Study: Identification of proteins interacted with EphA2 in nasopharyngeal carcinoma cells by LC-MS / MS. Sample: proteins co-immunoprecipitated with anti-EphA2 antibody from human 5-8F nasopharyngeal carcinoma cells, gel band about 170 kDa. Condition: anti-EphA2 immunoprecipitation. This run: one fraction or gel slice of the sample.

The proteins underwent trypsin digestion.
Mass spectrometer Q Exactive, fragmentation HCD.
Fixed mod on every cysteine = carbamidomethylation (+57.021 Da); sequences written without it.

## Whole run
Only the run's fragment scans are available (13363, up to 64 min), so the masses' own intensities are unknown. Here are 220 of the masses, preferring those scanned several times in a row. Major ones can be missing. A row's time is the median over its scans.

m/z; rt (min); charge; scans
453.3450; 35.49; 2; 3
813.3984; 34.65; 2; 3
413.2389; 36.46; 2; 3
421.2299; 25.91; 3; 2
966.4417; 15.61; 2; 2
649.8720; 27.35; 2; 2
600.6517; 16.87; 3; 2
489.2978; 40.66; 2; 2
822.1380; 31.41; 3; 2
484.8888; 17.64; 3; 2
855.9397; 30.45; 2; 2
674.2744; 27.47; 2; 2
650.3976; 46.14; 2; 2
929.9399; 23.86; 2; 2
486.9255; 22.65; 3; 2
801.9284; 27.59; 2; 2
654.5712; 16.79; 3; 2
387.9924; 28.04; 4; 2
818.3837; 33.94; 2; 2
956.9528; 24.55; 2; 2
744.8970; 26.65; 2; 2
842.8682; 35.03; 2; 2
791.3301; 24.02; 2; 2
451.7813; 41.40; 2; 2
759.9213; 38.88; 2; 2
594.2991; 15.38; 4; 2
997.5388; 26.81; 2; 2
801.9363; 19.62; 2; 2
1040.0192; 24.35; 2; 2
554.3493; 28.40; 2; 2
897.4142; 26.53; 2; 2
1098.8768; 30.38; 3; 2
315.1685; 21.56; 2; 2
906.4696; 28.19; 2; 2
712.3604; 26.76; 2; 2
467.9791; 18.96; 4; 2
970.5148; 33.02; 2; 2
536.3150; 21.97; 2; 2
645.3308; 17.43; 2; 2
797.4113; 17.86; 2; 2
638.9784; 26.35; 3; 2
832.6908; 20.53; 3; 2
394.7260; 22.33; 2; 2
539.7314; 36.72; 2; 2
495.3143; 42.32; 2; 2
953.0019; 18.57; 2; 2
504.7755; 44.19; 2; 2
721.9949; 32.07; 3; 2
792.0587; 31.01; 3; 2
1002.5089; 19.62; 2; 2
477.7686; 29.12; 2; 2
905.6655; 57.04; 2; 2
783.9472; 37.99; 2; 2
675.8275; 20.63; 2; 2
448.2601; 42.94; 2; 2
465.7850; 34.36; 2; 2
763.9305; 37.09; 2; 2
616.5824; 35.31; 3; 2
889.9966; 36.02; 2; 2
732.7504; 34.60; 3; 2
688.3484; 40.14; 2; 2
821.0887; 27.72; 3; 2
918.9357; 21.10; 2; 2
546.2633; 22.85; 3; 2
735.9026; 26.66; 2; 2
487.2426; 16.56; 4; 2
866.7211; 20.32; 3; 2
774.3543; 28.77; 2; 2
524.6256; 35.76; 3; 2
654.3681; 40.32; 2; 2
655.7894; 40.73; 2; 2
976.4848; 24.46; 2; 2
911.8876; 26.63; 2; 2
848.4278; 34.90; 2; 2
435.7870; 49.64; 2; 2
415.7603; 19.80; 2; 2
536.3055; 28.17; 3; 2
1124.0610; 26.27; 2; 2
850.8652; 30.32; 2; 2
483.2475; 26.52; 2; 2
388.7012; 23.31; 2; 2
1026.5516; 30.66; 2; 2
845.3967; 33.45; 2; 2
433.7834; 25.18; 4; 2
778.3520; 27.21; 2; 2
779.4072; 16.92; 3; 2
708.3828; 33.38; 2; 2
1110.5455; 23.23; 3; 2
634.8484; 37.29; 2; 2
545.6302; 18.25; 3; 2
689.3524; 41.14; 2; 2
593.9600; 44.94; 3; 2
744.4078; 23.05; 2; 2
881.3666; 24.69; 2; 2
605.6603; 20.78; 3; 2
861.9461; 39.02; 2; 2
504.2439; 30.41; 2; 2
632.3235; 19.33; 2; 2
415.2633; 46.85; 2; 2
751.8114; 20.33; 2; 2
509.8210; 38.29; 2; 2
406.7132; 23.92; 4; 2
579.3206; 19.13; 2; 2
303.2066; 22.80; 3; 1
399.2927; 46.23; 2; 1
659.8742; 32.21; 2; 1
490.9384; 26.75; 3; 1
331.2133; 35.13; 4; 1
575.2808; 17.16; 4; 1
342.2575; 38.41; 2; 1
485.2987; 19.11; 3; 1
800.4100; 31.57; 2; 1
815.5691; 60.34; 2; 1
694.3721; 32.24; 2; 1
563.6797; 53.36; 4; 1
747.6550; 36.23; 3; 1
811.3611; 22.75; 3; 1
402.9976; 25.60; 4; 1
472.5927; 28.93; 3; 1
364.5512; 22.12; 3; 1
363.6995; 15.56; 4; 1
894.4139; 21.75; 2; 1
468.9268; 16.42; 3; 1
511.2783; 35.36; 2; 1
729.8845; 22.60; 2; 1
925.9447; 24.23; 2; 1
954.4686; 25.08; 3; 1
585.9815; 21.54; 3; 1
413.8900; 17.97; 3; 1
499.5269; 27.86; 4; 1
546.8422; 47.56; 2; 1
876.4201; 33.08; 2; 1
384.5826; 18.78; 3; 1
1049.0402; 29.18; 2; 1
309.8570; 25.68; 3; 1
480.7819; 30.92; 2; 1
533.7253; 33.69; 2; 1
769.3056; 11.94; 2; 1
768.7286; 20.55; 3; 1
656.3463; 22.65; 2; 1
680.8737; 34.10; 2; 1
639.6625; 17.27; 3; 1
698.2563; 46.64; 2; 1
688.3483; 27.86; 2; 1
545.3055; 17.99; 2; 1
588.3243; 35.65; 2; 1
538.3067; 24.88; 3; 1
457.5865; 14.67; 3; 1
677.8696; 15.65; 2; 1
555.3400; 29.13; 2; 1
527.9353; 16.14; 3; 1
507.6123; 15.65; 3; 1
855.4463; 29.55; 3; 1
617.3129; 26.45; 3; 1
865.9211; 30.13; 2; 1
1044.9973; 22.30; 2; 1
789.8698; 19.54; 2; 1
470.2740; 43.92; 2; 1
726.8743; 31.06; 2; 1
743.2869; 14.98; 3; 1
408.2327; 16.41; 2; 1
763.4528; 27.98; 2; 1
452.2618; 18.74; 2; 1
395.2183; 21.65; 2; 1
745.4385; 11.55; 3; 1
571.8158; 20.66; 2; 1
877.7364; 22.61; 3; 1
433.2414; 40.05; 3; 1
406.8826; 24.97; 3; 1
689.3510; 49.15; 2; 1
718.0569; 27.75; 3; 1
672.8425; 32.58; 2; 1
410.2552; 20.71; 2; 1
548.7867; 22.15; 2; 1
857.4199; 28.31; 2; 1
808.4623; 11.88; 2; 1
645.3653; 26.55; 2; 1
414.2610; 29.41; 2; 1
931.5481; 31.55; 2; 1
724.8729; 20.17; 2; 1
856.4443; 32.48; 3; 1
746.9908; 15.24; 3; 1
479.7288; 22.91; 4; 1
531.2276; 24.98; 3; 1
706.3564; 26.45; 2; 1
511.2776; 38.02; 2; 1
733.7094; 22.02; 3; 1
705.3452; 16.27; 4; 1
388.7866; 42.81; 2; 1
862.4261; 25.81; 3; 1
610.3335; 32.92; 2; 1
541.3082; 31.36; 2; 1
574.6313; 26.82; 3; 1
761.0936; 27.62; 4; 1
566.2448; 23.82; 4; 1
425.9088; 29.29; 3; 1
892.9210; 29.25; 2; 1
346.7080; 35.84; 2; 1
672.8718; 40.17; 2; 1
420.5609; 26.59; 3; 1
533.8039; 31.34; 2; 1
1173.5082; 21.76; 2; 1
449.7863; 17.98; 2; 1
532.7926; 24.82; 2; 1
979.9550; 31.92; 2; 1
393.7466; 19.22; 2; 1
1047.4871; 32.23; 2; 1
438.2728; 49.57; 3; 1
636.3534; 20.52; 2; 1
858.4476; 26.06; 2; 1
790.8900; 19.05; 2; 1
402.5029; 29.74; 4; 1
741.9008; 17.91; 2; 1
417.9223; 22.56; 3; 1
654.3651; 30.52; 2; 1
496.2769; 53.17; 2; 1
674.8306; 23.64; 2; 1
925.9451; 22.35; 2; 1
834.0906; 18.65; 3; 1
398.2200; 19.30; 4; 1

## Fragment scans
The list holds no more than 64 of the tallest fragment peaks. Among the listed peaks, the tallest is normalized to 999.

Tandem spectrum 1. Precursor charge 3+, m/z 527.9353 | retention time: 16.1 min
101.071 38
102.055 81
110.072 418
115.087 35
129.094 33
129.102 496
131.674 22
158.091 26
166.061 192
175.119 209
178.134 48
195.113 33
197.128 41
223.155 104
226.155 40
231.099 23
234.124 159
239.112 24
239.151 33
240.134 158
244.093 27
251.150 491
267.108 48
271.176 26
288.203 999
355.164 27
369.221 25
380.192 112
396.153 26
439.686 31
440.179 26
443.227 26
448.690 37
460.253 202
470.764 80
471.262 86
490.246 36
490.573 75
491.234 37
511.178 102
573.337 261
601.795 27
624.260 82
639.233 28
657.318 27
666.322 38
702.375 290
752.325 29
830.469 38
Explained peaks: [(288.203, "y2"), (251.150, "b2"), (110.072, "imm H"), (702.375, "y6"), (573.337, "y5"), (175.119, "y1"), (460.253, "y4"), (380.192, "b3"), (223.155, "a2"), (511.178, "int HEED"), (471.262, "y8-NH3++"), (624.260, "b5"), (102.055, "imm E"), (470.764, "y8-H2O++"), (267.108, "int HE"), (666.322, "y11++"), (830.469, "y7"), (101.071, "imm Q"), (752.325, "b6"), (244.093, "int DQ"), (601.795, "y10++"), (657.318, "y11-H2O++"), (158.091, "y1-NH3"), (271.176, "y2-NH3"), (443.227, "y4-NH3"), (396.153, "int HEE"), (239.112, "int HE-CO")]
Possible sequences:
- LHEEDQKEIGDLR [very strong, 99%]

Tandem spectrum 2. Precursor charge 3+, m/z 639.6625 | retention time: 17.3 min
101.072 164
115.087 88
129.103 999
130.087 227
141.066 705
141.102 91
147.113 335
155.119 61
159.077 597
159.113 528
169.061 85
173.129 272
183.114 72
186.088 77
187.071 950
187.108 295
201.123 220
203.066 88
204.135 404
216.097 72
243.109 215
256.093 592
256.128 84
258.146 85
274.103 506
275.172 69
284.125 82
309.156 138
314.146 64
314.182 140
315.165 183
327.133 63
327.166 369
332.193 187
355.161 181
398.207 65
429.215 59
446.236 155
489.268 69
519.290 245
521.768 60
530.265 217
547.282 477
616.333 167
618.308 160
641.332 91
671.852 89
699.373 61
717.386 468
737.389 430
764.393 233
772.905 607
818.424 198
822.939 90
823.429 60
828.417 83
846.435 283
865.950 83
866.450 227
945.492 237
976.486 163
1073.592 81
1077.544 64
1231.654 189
Explained peaks: [(129.103, "y1-H2O"), (187.071, "b2"), (772.905, "y15++"), (159.077, "a2"), (256.093, "b3-H2O"), (274.103, "b3"), (547.282, "y5"), (717.386, "y7"), (737.389, "y14++"), (204.135, "y2"), (147.113, "y1"), (187.108, "y2-NH3"), (846.435, "y8"), (945.492, "y9"), (764.393, "y15-NH3++"), (130.087, "y1-NH3"), (530.265, "y5-NH3"), (243.109, "int NQ"), (1231.654, "y12"), (332.193, "y3"), (315.165, "y3-NH3"), (355.161, "b4-H2O"), (616.333, "y12++"), (101.072, "imm Q"), (446.236, "y4"), (314.182, "y3-H2O"), (671.852, "y13-NH3++"), (203.066, "int DS"), (169.061, "b2-H2O"), (258.146, "int SVA"), (828.417, "y8-H2O"), (865.950, "y17++"), (1073.592, "y10"), (186.088, "int AN"), (216.097, "int TN"), (314.146, "int ANQ"), (699.373, "y7-H2O"), (429.215, "y4-NH3")]
Possible sequences:
- ADSVANQGTKVEGITNQGK [very strong, 99%]
Another precursor seems to contribute: LSTGTTVEDVQK, charge 2, m/z 639.33; its peaks: b2 201.123, y2 275.172, y4 489.268, y5 618.308, y7 818.424, y10 1077.544

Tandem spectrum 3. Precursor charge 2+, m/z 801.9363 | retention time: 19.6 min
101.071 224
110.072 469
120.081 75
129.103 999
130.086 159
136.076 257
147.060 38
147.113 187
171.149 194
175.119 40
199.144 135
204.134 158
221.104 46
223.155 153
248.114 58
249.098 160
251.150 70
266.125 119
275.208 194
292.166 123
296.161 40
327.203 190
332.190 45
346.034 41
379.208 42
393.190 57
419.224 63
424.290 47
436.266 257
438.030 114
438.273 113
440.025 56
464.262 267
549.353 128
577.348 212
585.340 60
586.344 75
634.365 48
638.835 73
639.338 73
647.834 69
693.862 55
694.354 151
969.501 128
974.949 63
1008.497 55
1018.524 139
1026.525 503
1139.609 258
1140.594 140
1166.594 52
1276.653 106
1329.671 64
Explained peaks: [(129.103, "y1-H2O"), (1026.525, "y9"), (110.072, "imm H"), (464.262, "b4"), (1139.609, "y10"), (436.266, "a4"), (136.076, "imm Y"), (101.071, "imm Q"), (577.348, "b5"), (171.149, "a2"), (275.208, "y2"), (327.203, "b3"), (147.113, "y1"), (130.086, "y1-NH3"), (223.155, "int HL-CO"), (694.354, "y12-NH3++"), (1018.524, "b10"), (199.144, "b2"), (549.353, "a5"), (969.501, "y8"), (292.166, "int YK"), (266.125, "int QH"), (438.273, "y3"), (120.081, "imm F"), (639.338, "y11++ 13C"), (638.835, "y11++"), (251.150, "int HL"), (585.340, "y4"), (693.862, "y12-H2O++"), (634.365, "b6"), (379.208, "int QHL")]
Possible sequences:
- VVQHLGPATDFYKK [very strong, 99%]

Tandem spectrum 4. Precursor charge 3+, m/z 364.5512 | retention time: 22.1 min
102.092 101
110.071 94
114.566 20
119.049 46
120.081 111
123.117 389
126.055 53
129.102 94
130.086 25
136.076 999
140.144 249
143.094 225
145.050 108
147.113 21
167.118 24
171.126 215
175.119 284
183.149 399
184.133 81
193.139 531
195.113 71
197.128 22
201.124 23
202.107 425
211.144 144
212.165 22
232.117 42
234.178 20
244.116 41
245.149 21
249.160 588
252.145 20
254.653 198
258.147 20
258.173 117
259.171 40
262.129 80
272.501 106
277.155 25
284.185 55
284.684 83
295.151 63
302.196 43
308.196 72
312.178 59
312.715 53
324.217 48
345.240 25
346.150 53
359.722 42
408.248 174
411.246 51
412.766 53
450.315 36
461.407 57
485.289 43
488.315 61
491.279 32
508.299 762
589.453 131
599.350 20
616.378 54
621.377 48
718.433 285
Explained peaks: [(136.076, "imm Y"), (508.299, "y4"), (249.160, "a2"), (183.149, "int IP-CO"), (718.433, "y6"), (175.119, "y1"), (254.653, "y4++"), (408.248, "y7++"), (211.144, "int IP"), (272.501, "y7+++"), (110.071, "imm H"), (308.196, "int IPP"), (195.113, "int PP"), (295.151, "y2-NH3"), (312.178, "y2"), (411.246, "y3"), (359.722, "y6++"), (277.155, "b2"), (167.118, "int PP-CO"), (197.128, "int PV")]
Possible sequences:
- YIPPIPVHR [very strong, 99%]

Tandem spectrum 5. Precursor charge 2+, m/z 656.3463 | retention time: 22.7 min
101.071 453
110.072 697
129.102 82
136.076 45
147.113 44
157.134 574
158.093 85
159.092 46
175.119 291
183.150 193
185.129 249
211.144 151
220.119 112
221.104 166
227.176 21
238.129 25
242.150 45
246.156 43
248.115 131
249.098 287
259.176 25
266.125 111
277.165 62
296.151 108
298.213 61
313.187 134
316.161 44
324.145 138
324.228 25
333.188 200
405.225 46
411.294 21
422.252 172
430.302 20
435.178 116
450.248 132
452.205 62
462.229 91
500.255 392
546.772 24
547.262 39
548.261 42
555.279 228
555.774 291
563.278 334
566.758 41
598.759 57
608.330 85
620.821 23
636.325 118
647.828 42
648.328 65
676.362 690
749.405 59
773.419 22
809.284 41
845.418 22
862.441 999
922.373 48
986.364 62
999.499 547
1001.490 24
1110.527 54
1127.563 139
Explained peaks: [(862.441, "y7"), (110.072, "imm H"), (676.362, "y6"), (157.134, "a2"), (999.499, "y8"), (101.071, "imm Q"), (500.255, "y8++"), (563.278, "y5"), (175.119, "y1"), (555.774, "y9-NH3++"), (185.129, "b2"), (555.279, "y9-H2O++"), (333.188, "y3"), (422.252, "a4"), (1127.563, "y9"), (324.145, "int HW"), (313.187, "b3"), (450.248, "b4"), (636.325, "b5"), (266.125, "int QH"), (296.151, "int HW-CO"), (462.229, "y4"), (158.093, "y1-NH3"), (608.330, "a5"), (648.328, "parent-NH3++ 13C"), (452.205, "int QHW"), (749.405, "b6"), (1110.527, "y9-NH3"), (159.092, "imm W"), (242.150, "int IQ"), (316.161, "y3-NH3"), (246.156, "y2"), (647.828, "parent-NH3++"), (238.129, "int QH-CO"), (620.821, "y10++"), (845.418, "y7-NH3")]
Possible sequences:
- AIQHWLTESAR [very strong, 99%]

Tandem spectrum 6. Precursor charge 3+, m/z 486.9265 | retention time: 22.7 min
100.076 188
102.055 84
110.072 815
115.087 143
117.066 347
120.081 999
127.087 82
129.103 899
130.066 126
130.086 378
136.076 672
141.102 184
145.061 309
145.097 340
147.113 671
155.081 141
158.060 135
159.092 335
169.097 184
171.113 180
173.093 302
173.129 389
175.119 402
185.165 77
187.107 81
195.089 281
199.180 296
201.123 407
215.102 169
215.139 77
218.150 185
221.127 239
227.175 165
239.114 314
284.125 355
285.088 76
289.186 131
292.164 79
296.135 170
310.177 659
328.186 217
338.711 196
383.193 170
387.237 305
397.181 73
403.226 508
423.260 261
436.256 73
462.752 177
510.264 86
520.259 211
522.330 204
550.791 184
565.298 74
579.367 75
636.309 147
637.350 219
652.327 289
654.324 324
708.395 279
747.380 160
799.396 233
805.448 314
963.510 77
Explained peaks: [(129.103, "y1-H2O"), (110.072, "imm H"), (136.076, "imm Y"), (147.113, "y1"), (310.177, "y2"), (403.226, "y7++"), (130.086, "y1-NH3"), (284.125, "int PAD"), (117.066, "a2"), (654.324, "b7"), (805.448, "y7"), (145.061, "b2"), (708.395, "y6"), (423.260, "y3"), (637.350, "y5"), (328.186, "int DVL"), (522.330, "y4"), (550.791, "y10++"), (383.193, "int PADV"), (296.135, "int THG"), (636.309, "b7-H2O"), (292.164, "y2-H2O"), (963.510, "y9"), (397.181, "int THGT")]
Possible sequences:
- GSITHGTPADVLYK [very strong, 99%]

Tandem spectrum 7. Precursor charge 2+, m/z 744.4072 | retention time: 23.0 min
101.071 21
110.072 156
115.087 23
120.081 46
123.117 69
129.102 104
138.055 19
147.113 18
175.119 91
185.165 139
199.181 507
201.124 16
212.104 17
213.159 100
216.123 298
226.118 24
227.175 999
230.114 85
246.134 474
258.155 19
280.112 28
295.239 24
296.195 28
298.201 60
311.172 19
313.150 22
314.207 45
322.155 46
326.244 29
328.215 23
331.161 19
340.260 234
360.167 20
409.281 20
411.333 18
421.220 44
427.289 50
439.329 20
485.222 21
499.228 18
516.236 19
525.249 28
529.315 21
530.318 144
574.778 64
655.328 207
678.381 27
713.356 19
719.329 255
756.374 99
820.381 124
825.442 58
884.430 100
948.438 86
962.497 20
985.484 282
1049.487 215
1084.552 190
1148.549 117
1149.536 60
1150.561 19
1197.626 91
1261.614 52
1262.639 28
Explained peaks: [(227.175, "b2"), (199.181, "a2"), (985.484, "y8-CH4SO"), (719.329, "y5"), (340.260, "b3"), (1049.487, "y8"), (655.328, "y5-CH4SO"), (1084.552, "y9-CH4SO"), (110.072, "imm H"), (185.165, "int IV-CO"), (820.381, "y6"), (1148.549, "y9"), (213.159, "int IV"), (175.119, "y1"), (948.438, "y7"), (230.114, "int TQ"), (574.778, "y9++"), (427.289, "int LIVT"), (322.155, "y2"), (314.207, "int IVT"), (421.220, "y3-CH4SO"), (326.244, "int LIV"), (296.195, "int IVT-H2O"), (525.249, "y8++"), (313.150, "int TQT-H2O"), (485.222, "y3"), (101.071, "imm Q"), (439.329, "b4"), (331.161, "int TQT"), (258.155, "y2-CH4SO"), (516.236, "y8-H2O++"), (499.228, "int TPHY"), (411.333, "a4"), (212.104, "int TQ-H2O"), (201.124, "int VT")]
Possible sequences:
- ILIVTQTPHYM(ox)R [very strong, 99%]

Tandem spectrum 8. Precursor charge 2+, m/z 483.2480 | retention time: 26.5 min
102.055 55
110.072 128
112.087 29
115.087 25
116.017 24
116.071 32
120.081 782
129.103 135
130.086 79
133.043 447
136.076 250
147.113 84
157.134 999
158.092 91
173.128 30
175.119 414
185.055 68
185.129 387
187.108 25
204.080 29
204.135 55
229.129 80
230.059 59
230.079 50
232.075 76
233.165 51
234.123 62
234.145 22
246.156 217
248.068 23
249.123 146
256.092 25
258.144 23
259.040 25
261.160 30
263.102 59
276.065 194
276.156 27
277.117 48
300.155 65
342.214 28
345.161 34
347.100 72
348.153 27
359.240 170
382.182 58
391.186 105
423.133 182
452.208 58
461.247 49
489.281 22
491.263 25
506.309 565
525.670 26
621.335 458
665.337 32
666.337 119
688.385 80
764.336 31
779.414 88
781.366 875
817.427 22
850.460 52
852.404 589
Explained peaks: [(157.134, "a2"), (781.366, "y6"), (120.081, "imm F"), (852.404, "y7"), (506.309, "y4"), (621.335, "y5"), (133.043, "imm C(cam)"), (175.119, "y1"), (185.129, "b2"), (246.156, "y2"), (276.065, "int CD"), (423.133, "int CDF"), (359.240, "y3"), (391.186, "y6++"), (158.092, "y1-NH3"), (229.129, "y2-NH3"), (232.075, "int AC"), (347.100, "int ACD"), (263.102, "int DF"), (382.182, "y6-H2O++"), (233.165, "int FL-CO"), (345.161, "b3"), (764.336, "y6-NH3"), (261.160, "int FL"), (112.087, "imm R-NH3"), (204.080, "int AC-CO"), (342.214, "y3-NH3"), (248.068, "int CD-CO"), (489.281, "y4-NH3")]
Possible sequences:
- LACDFLAR [very strong, 99%]

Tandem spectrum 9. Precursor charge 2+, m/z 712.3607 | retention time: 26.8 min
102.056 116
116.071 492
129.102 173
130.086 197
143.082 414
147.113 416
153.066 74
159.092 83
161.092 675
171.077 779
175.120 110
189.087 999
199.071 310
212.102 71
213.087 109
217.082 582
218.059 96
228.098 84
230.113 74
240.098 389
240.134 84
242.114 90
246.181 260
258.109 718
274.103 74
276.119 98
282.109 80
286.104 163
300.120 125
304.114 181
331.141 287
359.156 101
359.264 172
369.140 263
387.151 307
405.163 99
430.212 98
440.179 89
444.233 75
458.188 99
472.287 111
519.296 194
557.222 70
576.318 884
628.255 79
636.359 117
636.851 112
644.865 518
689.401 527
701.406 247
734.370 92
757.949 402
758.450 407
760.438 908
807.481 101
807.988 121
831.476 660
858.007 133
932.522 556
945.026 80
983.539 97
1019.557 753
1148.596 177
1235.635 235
Explained peaks: [(189.087, "b2"), (760.438, "y7"), (576.318, "y5"), (171.077, "b2-H2O"), (1019.557, "y10"), (258.109, "b3-H2O"), (161.092, "a2"), (831.476, "y8"), (217.082, "int SE"), (932.522, "y9"), (689.401, "y6"), (147.113, "y1"), (143.082, "int AA"), (199.071, "int SE-H2O"), (387.151, "b4-H2O"), (331.141, "int LGC"), (246.181, "y2"), (1235.635, "y12"), (130.086, "y1-NH3"), (519.296, "y4"), (304.114, "int SES"), (1148.596, "y11"), (129.102, "y1-H2O"), (359.264, "y3"), (286.104, "int SES-H2O"), (102.056, "imm E"), (405.163, "b4"), (430.212, "int GCLV"), (276.119, "b3"), (218.059, "int GC")]
Possible sequences:
- STSESTAALGCLVK [very strong, 99%]

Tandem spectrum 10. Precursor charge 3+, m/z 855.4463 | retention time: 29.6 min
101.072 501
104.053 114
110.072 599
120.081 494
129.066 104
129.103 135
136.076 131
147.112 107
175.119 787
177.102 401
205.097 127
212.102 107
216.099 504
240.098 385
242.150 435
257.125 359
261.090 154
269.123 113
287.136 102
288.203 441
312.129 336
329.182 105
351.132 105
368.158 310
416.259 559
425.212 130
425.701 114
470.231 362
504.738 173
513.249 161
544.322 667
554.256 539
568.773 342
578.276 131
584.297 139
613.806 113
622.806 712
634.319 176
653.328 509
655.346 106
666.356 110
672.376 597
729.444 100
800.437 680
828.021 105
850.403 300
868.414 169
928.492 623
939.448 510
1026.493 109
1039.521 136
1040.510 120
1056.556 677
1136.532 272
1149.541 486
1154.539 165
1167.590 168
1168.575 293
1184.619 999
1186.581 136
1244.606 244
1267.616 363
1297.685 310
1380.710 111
Explained peaks: [(1184.619, "y9"), (175.119, "y1"), (800.437, "y6"), (1056.556, "y8"), (544.322, "y4"), (928.492, "y7"), (110.072, "imm H"), (672.376, "y5"), (416.259, "y3"), (554.256, "b5"), (939.448, "b9"), (653.328, "b6"), (216.099, "int SQ"), (101.072, "imm Q"), (288.203, "y2"), (242.150, "int QL"), (1267.616, "b12"), (470.231, "b9++"), (257.125, "int QQ"), (568.773, "b11-H2O++"), (312.129, "b3"), (1297.685, "y10"), (850.403, "b8-H2O"), (1136.532, "b11-H2O"), (634.319, "b12++"), (504.738, "b10-H2O++"), (868.414, "b8"), (1167.590, "y9-NH3"), (1154.539, "b11"), (584.297, "y9-NH3++"), (1039.521, "y8-NH3"), (1186.581, "b21-H2O++"), (425.212, "b4"), (425.701, "b8-H2O++"), (269.123, "int SQA-H2O"), (1380.710, "b13"), (1026.493, "b10"), (655.346, "y5-NH3"), (329.182, "int SQL"), (287.136, "int SQA")]
Possible sequences:
- SSHLEVSQASQLLQQQQQQQLR [very strong, 99%]

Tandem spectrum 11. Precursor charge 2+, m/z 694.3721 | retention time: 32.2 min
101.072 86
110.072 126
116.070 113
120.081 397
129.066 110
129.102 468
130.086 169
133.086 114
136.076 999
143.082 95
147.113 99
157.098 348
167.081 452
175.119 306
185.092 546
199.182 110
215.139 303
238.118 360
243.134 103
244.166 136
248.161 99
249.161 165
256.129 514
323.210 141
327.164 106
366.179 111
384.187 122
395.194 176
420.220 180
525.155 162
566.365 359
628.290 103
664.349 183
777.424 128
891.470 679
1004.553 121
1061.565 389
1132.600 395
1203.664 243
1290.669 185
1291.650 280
Explained peaks: [(891.470, "y8"), (185.092, "b2"), (256.129, "b3"), (167.081, "b2-H2O"), (1132.600, "y11"), (1061.565, "y10"), (238.118, "b3-H2O"), (157.098, "a2"), (175.119, "y1"), (1203.664, "y12"), (1290.669, "y13"), (664.349, "y6"), (420.220, "y4"), (777.424, "y7"), (384.187, "b5"), (1004.553, "y9"), (366.179, "b5-H2O"), (129.066, "int AG"), (327.164, "b4"), (143.082, "int AA"), (101.072, "int AG-CO")]
Possible sequences:
- PSAAGINLMIGSTR [very strong, 99%]

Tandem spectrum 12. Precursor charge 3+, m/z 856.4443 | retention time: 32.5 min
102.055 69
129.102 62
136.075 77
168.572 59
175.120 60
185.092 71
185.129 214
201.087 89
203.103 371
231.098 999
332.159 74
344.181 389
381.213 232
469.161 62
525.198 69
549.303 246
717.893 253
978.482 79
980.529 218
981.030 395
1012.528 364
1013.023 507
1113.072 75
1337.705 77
Explained peaks: [(231.098, "b2"), (1013.023, "y18++ 13C"), (981.030, "y18-CH4SO++ 13C"), (344.181, "b3"), (203.103, "a2"), (1012.528, "y18++"), (549.303, "y5"), (381.213, "y3"), (980.529, "y18-CH4SO++"), (185.129, "int LA"), (201.087, "int AE"), (136.075, "imm Y"), (332.159, "int YPA"), (102.055, "imm E"), (129.102, "y1-H2O")]
Possible sequences:
- TELAEPIAIRPTSETVM(ox)YPAYAK [weak, 60%]

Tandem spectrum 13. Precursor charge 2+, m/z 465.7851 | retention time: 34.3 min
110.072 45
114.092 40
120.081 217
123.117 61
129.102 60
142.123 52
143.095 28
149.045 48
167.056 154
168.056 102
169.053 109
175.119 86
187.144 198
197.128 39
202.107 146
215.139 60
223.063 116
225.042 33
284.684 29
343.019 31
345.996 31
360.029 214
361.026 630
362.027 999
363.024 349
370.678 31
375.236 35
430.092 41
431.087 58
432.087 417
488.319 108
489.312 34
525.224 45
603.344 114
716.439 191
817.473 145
Explained peaks: [(187.144, "a2"), (716.439, "y6"), (817.473, "y7"), (603.344, "y5"), (488.319, "y4"), (175.119, "y1"), (215.139, "b2"), (197.128, "b2-H2O"), (375.236, "y3")]
Possible sequences:
- ITLDLLSR [very strong, 99%]

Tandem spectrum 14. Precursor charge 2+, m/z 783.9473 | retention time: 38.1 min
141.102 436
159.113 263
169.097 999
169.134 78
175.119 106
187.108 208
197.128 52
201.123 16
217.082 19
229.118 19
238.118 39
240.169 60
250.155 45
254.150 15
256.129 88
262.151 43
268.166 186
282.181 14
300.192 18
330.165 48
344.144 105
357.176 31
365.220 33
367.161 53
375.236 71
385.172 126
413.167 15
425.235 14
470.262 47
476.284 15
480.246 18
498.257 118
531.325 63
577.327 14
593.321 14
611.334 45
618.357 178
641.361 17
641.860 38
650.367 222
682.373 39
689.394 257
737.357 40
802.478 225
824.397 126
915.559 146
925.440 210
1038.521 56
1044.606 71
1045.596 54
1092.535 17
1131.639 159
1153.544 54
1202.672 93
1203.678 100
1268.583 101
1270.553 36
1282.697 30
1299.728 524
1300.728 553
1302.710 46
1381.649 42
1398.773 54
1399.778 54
Explained peaks: [(169.097, "b2"), (1300.728, "y13 13C"), (1299.728, "y13"), (141.102, "a2"), (689.394, "y7"), (802.478, "y8"), (650.367, "y13++"), (268.166, "b3"), (618.357, "y6"), (1131.639, "y11"), (915.559, "y9"), (385.172, "int PASE"), (498.257, "int PASEL"), (175.119, "y1"), (1203.678, "y12 13C"), (1202.672, "y12"), (256.129, "int PAS"), (169.134, "int PV-CO"), (375.236, "y3"), (1044.606, "y10"), (531.325, "y5"), (240.169, "a3"), (197.128, "int PV"), (330.165, "int SEL"), (250.155, "b3-H2O"), (262.151, "y2"), (238.118, "int PAS-H2O"), (641.860, "y13-NH3++"), (365.220, "b4"), (1282.697, "y13-NH3"), (217.082, "int SE"), (641.361, "y13-H2O++"), (201.123, "int LS")]
Possible sequences:
- APVPASELLASGVLSR [very strong, 99%]
Another precursor seems to contribute: SVLDDLTSCTTSLR, charge 2, m/z 784.39; its peaks: b2 187.108, b3 300.192, y4 476.284, y5 577.327, y6 737.357, y7 824.397, y8 925.440, y9 1038.521, y11 1268.583

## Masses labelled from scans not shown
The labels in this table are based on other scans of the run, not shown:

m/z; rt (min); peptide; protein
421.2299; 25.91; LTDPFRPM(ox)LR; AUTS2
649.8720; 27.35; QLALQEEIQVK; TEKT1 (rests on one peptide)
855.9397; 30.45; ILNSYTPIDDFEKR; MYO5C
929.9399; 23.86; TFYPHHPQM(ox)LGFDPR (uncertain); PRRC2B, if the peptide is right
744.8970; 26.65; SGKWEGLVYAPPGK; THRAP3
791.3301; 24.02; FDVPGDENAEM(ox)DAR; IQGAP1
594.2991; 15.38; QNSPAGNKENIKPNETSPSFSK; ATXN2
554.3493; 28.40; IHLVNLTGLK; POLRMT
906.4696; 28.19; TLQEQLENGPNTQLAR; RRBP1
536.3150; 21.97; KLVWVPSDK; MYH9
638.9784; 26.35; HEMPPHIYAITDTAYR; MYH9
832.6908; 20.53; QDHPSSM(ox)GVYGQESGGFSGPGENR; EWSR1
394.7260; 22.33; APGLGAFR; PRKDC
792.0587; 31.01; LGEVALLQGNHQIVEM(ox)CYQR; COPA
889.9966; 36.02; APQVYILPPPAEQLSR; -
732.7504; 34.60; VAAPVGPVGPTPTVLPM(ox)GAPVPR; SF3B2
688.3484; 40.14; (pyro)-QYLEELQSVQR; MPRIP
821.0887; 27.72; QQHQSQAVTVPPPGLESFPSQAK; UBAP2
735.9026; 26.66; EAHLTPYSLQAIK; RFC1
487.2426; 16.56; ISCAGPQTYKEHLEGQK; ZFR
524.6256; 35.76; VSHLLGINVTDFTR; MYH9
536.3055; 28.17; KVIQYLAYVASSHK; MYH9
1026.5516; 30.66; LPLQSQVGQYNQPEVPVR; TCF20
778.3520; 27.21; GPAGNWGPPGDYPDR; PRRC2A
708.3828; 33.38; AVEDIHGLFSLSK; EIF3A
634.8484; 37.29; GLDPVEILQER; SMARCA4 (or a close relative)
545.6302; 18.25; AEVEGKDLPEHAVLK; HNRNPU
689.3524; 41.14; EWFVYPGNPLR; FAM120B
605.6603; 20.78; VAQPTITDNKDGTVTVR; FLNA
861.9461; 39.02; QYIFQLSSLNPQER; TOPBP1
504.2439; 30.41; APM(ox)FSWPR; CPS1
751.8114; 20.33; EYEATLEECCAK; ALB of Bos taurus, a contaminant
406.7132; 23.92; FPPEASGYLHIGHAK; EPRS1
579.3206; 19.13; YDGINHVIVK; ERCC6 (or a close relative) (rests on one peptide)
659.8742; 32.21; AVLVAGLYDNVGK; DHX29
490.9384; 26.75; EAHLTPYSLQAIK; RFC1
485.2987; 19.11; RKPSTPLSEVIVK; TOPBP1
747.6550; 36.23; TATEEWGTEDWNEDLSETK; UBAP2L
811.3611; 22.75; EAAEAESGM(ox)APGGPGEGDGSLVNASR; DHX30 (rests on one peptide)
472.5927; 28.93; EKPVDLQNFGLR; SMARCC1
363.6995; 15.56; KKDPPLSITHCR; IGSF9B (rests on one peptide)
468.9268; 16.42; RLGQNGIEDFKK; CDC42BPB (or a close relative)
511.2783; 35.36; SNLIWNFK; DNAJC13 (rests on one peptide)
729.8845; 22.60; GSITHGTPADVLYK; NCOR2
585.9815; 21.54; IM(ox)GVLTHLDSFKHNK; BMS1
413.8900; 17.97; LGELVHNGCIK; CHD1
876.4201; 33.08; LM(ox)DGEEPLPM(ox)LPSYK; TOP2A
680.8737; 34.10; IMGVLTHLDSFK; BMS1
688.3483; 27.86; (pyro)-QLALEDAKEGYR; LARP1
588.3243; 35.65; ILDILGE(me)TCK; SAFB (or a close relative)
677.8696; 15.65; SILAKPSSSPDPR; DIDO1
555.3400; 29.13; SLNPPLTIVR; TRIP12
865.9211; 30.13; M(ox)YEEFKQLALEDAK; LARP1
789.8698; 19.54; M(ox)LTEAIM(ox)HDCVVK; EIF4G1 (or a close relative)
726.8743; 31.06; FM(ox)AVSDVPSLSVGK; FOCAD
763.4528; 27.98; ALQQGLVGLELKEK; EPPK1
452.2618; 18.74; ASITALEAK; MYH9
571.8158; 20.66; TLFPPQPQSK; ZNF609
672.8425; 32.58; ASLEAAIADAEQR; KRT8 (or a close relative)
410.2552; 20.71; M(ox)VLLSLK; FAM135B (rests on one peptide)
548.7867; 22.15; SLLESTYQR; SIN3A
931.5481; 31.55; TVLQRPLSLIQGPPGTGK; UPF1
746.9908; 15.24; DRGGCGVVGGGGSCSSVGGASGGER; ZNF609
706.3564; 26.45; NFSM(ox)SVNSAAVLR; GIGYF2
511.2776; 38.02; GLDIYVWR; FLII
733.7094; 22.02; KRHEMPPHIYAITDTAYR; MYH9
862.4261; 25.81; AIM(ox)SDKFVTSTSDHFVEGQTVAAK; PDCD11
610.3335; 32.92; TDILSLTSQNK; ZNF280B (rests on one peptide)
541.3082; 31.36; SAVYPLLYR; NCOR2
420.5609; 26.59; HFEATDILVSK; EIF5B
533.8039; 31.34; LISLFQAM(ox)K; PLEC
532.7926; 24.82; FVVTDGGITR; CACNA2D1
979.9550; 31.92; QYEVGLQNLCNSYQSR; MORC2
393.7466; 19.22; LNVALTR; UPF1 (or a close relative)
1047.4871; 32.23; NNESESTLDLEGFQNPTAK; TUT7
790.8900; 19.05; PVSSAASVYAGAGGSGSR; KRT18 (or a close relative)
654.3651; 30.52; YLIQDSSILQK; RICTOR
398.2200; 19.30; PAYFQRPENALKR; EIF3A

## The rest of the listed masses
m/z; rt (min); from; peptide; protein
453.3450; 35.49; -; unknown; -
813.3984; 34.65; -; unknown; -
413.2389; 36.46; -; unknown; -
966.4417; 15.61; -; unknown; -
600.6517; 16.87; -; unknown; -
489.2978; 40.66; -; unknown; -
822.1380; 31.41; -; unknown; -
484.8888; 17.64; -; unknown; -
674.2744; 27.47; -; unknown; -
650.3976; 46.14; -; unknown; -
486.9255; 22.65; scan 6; GSITHGTPADVLYK; NCOR2
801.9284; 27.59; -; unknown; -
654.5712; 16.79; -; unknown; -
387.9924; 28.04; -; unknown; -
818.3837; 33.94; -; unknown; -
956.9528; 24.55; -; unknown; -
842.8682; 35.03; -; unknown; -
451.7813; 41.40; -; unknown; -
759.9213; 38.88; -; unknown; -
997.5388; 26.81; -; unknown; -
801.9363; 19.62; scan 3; VVQHLGPATDFYKK; SEC24B
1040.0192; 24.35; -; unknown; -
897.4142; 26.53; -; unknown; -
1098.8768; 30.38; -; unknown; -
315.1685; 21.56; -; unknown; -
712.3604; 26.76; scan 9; STSESTAALGCLVK; IGHG2 (or a close relative)
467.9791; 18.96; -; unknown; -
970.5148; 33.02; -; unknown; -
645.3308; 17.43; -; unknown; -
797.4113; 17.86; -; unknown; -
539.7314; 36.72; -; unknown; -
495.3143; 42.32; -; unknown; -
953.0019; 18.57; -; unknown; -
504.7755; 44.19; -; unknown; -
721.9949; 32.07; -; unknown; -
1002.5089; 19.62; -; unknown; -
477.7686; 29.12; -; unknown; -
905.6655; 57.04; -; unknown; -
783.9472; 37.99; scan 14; APVPASELLASGVLSR; PLEC
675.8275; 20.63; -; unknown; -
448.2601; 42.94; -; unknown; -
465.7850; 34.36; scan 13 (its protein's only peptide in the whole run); ITLDLLSR; AFF1 (rests on one peptide)
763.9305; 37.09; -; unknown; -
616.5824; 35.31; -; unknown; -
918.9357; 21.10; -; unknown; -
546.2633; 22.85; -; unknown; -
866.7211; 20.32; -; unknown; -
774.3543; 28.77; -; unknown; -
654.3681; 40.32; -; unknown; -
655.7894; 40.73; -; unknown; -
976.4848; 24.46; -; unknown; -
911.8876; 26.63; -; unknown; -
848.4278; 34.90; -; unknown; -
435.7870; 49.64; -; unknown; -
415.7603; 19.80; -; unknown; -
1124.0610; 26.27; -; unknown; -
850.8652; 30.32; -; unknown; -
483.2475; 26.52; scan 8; LACDFLAR; FTSJ3
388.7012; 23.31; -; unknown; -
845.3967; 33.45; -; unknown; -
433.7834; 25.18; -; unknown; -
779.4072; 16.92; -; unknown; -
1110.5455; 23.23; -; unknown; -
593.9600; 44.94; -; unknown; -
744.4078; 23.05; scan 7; ILIVTQTPHYM(ox)R; LARP1
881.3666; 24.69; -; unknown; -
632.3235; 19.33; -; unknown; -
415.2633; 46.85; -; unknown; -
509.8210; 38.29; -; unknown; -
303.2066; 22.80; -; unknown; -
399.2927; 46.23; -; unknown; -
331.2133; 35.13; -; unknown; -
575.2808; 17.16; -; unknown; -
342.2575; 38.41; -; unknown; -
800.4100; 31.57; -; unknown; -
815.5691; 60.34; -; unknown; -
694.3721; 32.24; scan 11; PSAAGINLMIGSTR; DHX9
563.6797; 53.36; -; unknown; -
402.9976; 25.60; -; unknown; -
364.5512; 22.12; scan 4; YIPPIPVHR; GTF3C1
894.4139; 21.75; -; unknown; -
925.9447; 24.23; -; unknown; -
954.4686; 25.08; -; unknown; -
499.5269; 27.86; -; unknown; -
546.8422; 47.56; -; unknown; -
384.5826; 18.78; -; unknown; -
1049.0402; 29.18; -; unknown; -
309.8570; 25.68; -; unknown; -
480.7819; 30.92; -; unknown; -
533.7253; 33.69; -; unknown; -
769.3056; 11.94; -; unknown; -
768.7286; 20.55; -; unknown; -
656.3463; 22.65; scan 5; AIQHWLTESAR; POLRMT
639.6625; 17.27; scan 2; ADSVANQGTKVEGITNQGK; RRBP1
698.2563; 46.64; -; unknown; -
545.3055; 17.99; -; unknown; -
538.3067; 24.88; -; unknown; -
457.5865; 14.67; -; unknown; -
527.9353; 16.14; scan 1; LHEEDQKEIGDLR; DLG5
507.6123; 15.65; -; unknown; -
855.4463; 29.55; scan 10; SSHLEVSQASQLLQQQQQQQLR; NCOR1
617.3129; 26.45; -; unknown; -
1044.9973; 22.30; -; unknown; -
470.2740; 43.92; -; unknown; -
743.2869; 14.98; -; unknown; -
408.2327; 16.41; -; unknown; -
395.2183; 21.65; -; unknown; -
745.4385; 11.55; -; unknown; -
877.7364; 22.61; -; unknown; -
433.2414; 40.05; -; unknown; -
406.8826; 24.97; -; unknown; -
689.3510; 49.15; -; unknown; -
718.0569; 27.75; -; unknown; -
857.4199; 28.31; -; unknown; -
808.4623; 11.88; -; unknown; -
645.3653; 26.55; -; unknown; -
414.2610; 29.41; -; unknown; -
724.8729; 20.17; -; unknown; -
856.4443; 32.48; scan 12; TELAEPIAIRPTSETVM(ox)YPAYAK (uncertain); EPRS1, if the peptide is right
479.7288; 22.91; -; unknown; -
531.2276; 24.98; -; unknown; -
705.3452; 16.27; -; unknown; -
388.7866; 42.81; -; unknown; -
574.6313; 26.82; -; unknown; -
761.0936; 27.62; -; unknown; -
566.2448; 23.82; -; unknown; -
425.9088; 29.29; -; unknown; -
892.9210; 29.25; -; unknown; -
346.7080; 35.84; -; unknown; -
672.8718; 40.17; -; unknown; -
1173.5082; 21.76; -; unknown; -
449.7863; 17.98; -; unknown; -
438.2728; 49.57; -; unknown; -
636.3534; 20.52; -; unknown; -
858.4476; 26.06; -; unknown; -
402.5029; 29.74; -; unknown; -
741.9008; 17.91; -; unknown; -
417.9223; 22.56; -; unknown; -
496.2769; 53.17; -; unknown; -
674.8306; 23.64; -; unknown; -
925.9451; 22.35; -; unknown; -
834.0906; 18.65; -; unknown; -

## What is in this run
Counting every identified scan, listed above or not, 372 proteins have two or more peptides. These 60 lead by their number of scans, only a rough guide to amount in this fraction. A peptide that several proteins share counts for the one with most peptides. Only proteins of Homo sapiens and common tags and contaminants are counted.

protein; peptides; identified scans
Myosin-9 (MYH9, P35579); 153; 408
Albumin (ALB, P02769, Bos taurus), a common contaminant; 39; 86
ATP-dependent RNA helicase A (DHX9, Q08211); 42; 80
Ribosome-binding protein 1 (RRBP1, Q9P2E9); 42; 74
Plectin (PLEC, Q15149); 54; 65
3'-5' RNA helicase YTHDC2 (YTHDC2, Q9H6S0); 43; 59
Protein transport protein Sec16A (SEC16A, O15027); 42; 59
Carbamoyl-phosphate synthase [ammonia], mitochondrial (CPS1, P31327); 37; 53
ATP-dependent RNA helicase DHX30 (DHX30, Q7L2E3); 37; 48
Clathrin heavy chain 1 (CLTC, Q00610); 37; 47
Bifunctional glutamate/proline--tRNA ligase (EPRS1, P07814); 34; 47
Ras GTPase-activating-like protein IQGAP1 (IQGAP1, P46940); 37; 46
Nuclear receptor corepressor 2 (NCOR2, Q9Y618); 39; 45
5'-3' exoribonuclease 1 (XRN1, Q8IZH2); 31; 41
Myb-binding protein 1A (MYBBP1A, Q9BQG0); 30; 41
Ubiquitin-associated protein 2-like (UBAP2L, Q14157); 19; 41
Myosin-14 (MYH14, Q7Z406); 32; 38
DNA-directed RNA polymerase, mitochondrial (POLRMT, O00411); 27; 38
La-related protein 1 (LARP1, Q6PKG0); 23; 38
Protein RRP5 homolog (PDCD11, Q14690); 30; 37
Constitutive coactivator of PPAR-gamma-like protein 1 (FAM120A, Q9NZB2); 29; 37
Coatomer subunit alpha (COPA, P53621); 29; 36
Ataxin-2-like protein (ATXN2L, Q8WWM7); 25; 36
Epiplakin (EPPK1, P58107); 30; 34
Putative ATP-dependent RNA helicase DHX57 (DHX57, Q6P158); 26; 34
LIM and calponin homology domains-containing protein 1 (LIMCH1, Q9UPQ0); 28; 33
Splicing factor 3B subunit 1 (SF3B1, O75533); 28; 33
Regulator of nonsense transcripts 1 (UPF1, Q92900); 28; 33
Splicing factor 3B subunit 2 (SF3B2, Q13435); 23; 33
RRP12-like protein (RRP12, Q5JTH9); 23; 32
Nuclear receptor corepressor 1 (NCOR1, O75376); 27; 30
Vigilin (HDLBP, Q00341); 26; 30
Ribosome biogenesis protein BMS1 homolog (BMS1, Q14692); 26; 30
Thyroid hormone receptor-associated protein 3 (THRAP3, Q9Y2W1); 20; 30
YLP motif-containing protein 1 (YLPM1, P49750); 22; 29
Chromodomain-helicase-DNA-binding protein 1 (CHD1, O14646); 21; 29
Zinc finger C3H1 domain-containing protein (ZFC3H1, O60293); 23; 28
Phosphatidylinositol 4-phosphate 3-kinase C2 domain-containing subunit beta (PIK3C2B, O00750); 23; 28
Probable helicase with zinc finger domain (HELZ, P42694); 22; 28
Histone deacetylase 7 (HDAC7, Q8WUI4); 20; 28
Activating signal cointegrator 1 complex subunit 3 (ASCC3, Q8N3C0); 22; 27
Eukaryotic translation initiation factor 4 gamma 1 (EIF4G1, Q04637); 22; 27
Replication factor C subunit 1 (RFC1, P35251); 19; 27
Protein PRRC2B (PRRC2B, Q5JSZ5); 21; 26
Isoleucine--tRNA ligase, cytoplasmic (IARS1, P41252); 21; 25
GRB10-interacting GYF protein 2 (GIGYF2, Q6Y7W6); 20; 25
Ataxin-2 (ATXN2, Q99700); 18; 25
Eukaryotic translation initiation factor 5B (EIF5B, O60841); 17; 25
DNA excision repair protein ERCC-6 (ERCC6, Q03468); 21; 24
Disks large homolog 5 (DLG5, Q8TDM6); 19; 24
DNA topoisomerase 2-binding protein 1 (TOPBP1, Q92547); 22; 23
Myoferlin (MYOF, Q9NZM1); 22; 23
Eukaryotic translation initiation factor 3 subunit A (EIF3A, Q14152); 21; 23
Protein PRRC2A (PRRC2A, P48634); 19; 23
Splicing factor 3B subunit 3 (SF3B3, Q15393); 19; 23
Regulator of nonsense transcripts 2 (UPF2, Q9HAU5); 18; 23
Serine/threonine-protein kinase MRCK beta (CDC42BPB, Q9Y5S2); 20; 22
Probable ATP-dependent RNA helicase DDX46 (DDX46, Q7L014); 20; 22
ATP-dependent RNA helicase DHX29 (DHX29, Q7Z478); 19; 22
Terminal uridylyltransferase 7 (TUT7, Q5VYS8); 20; 21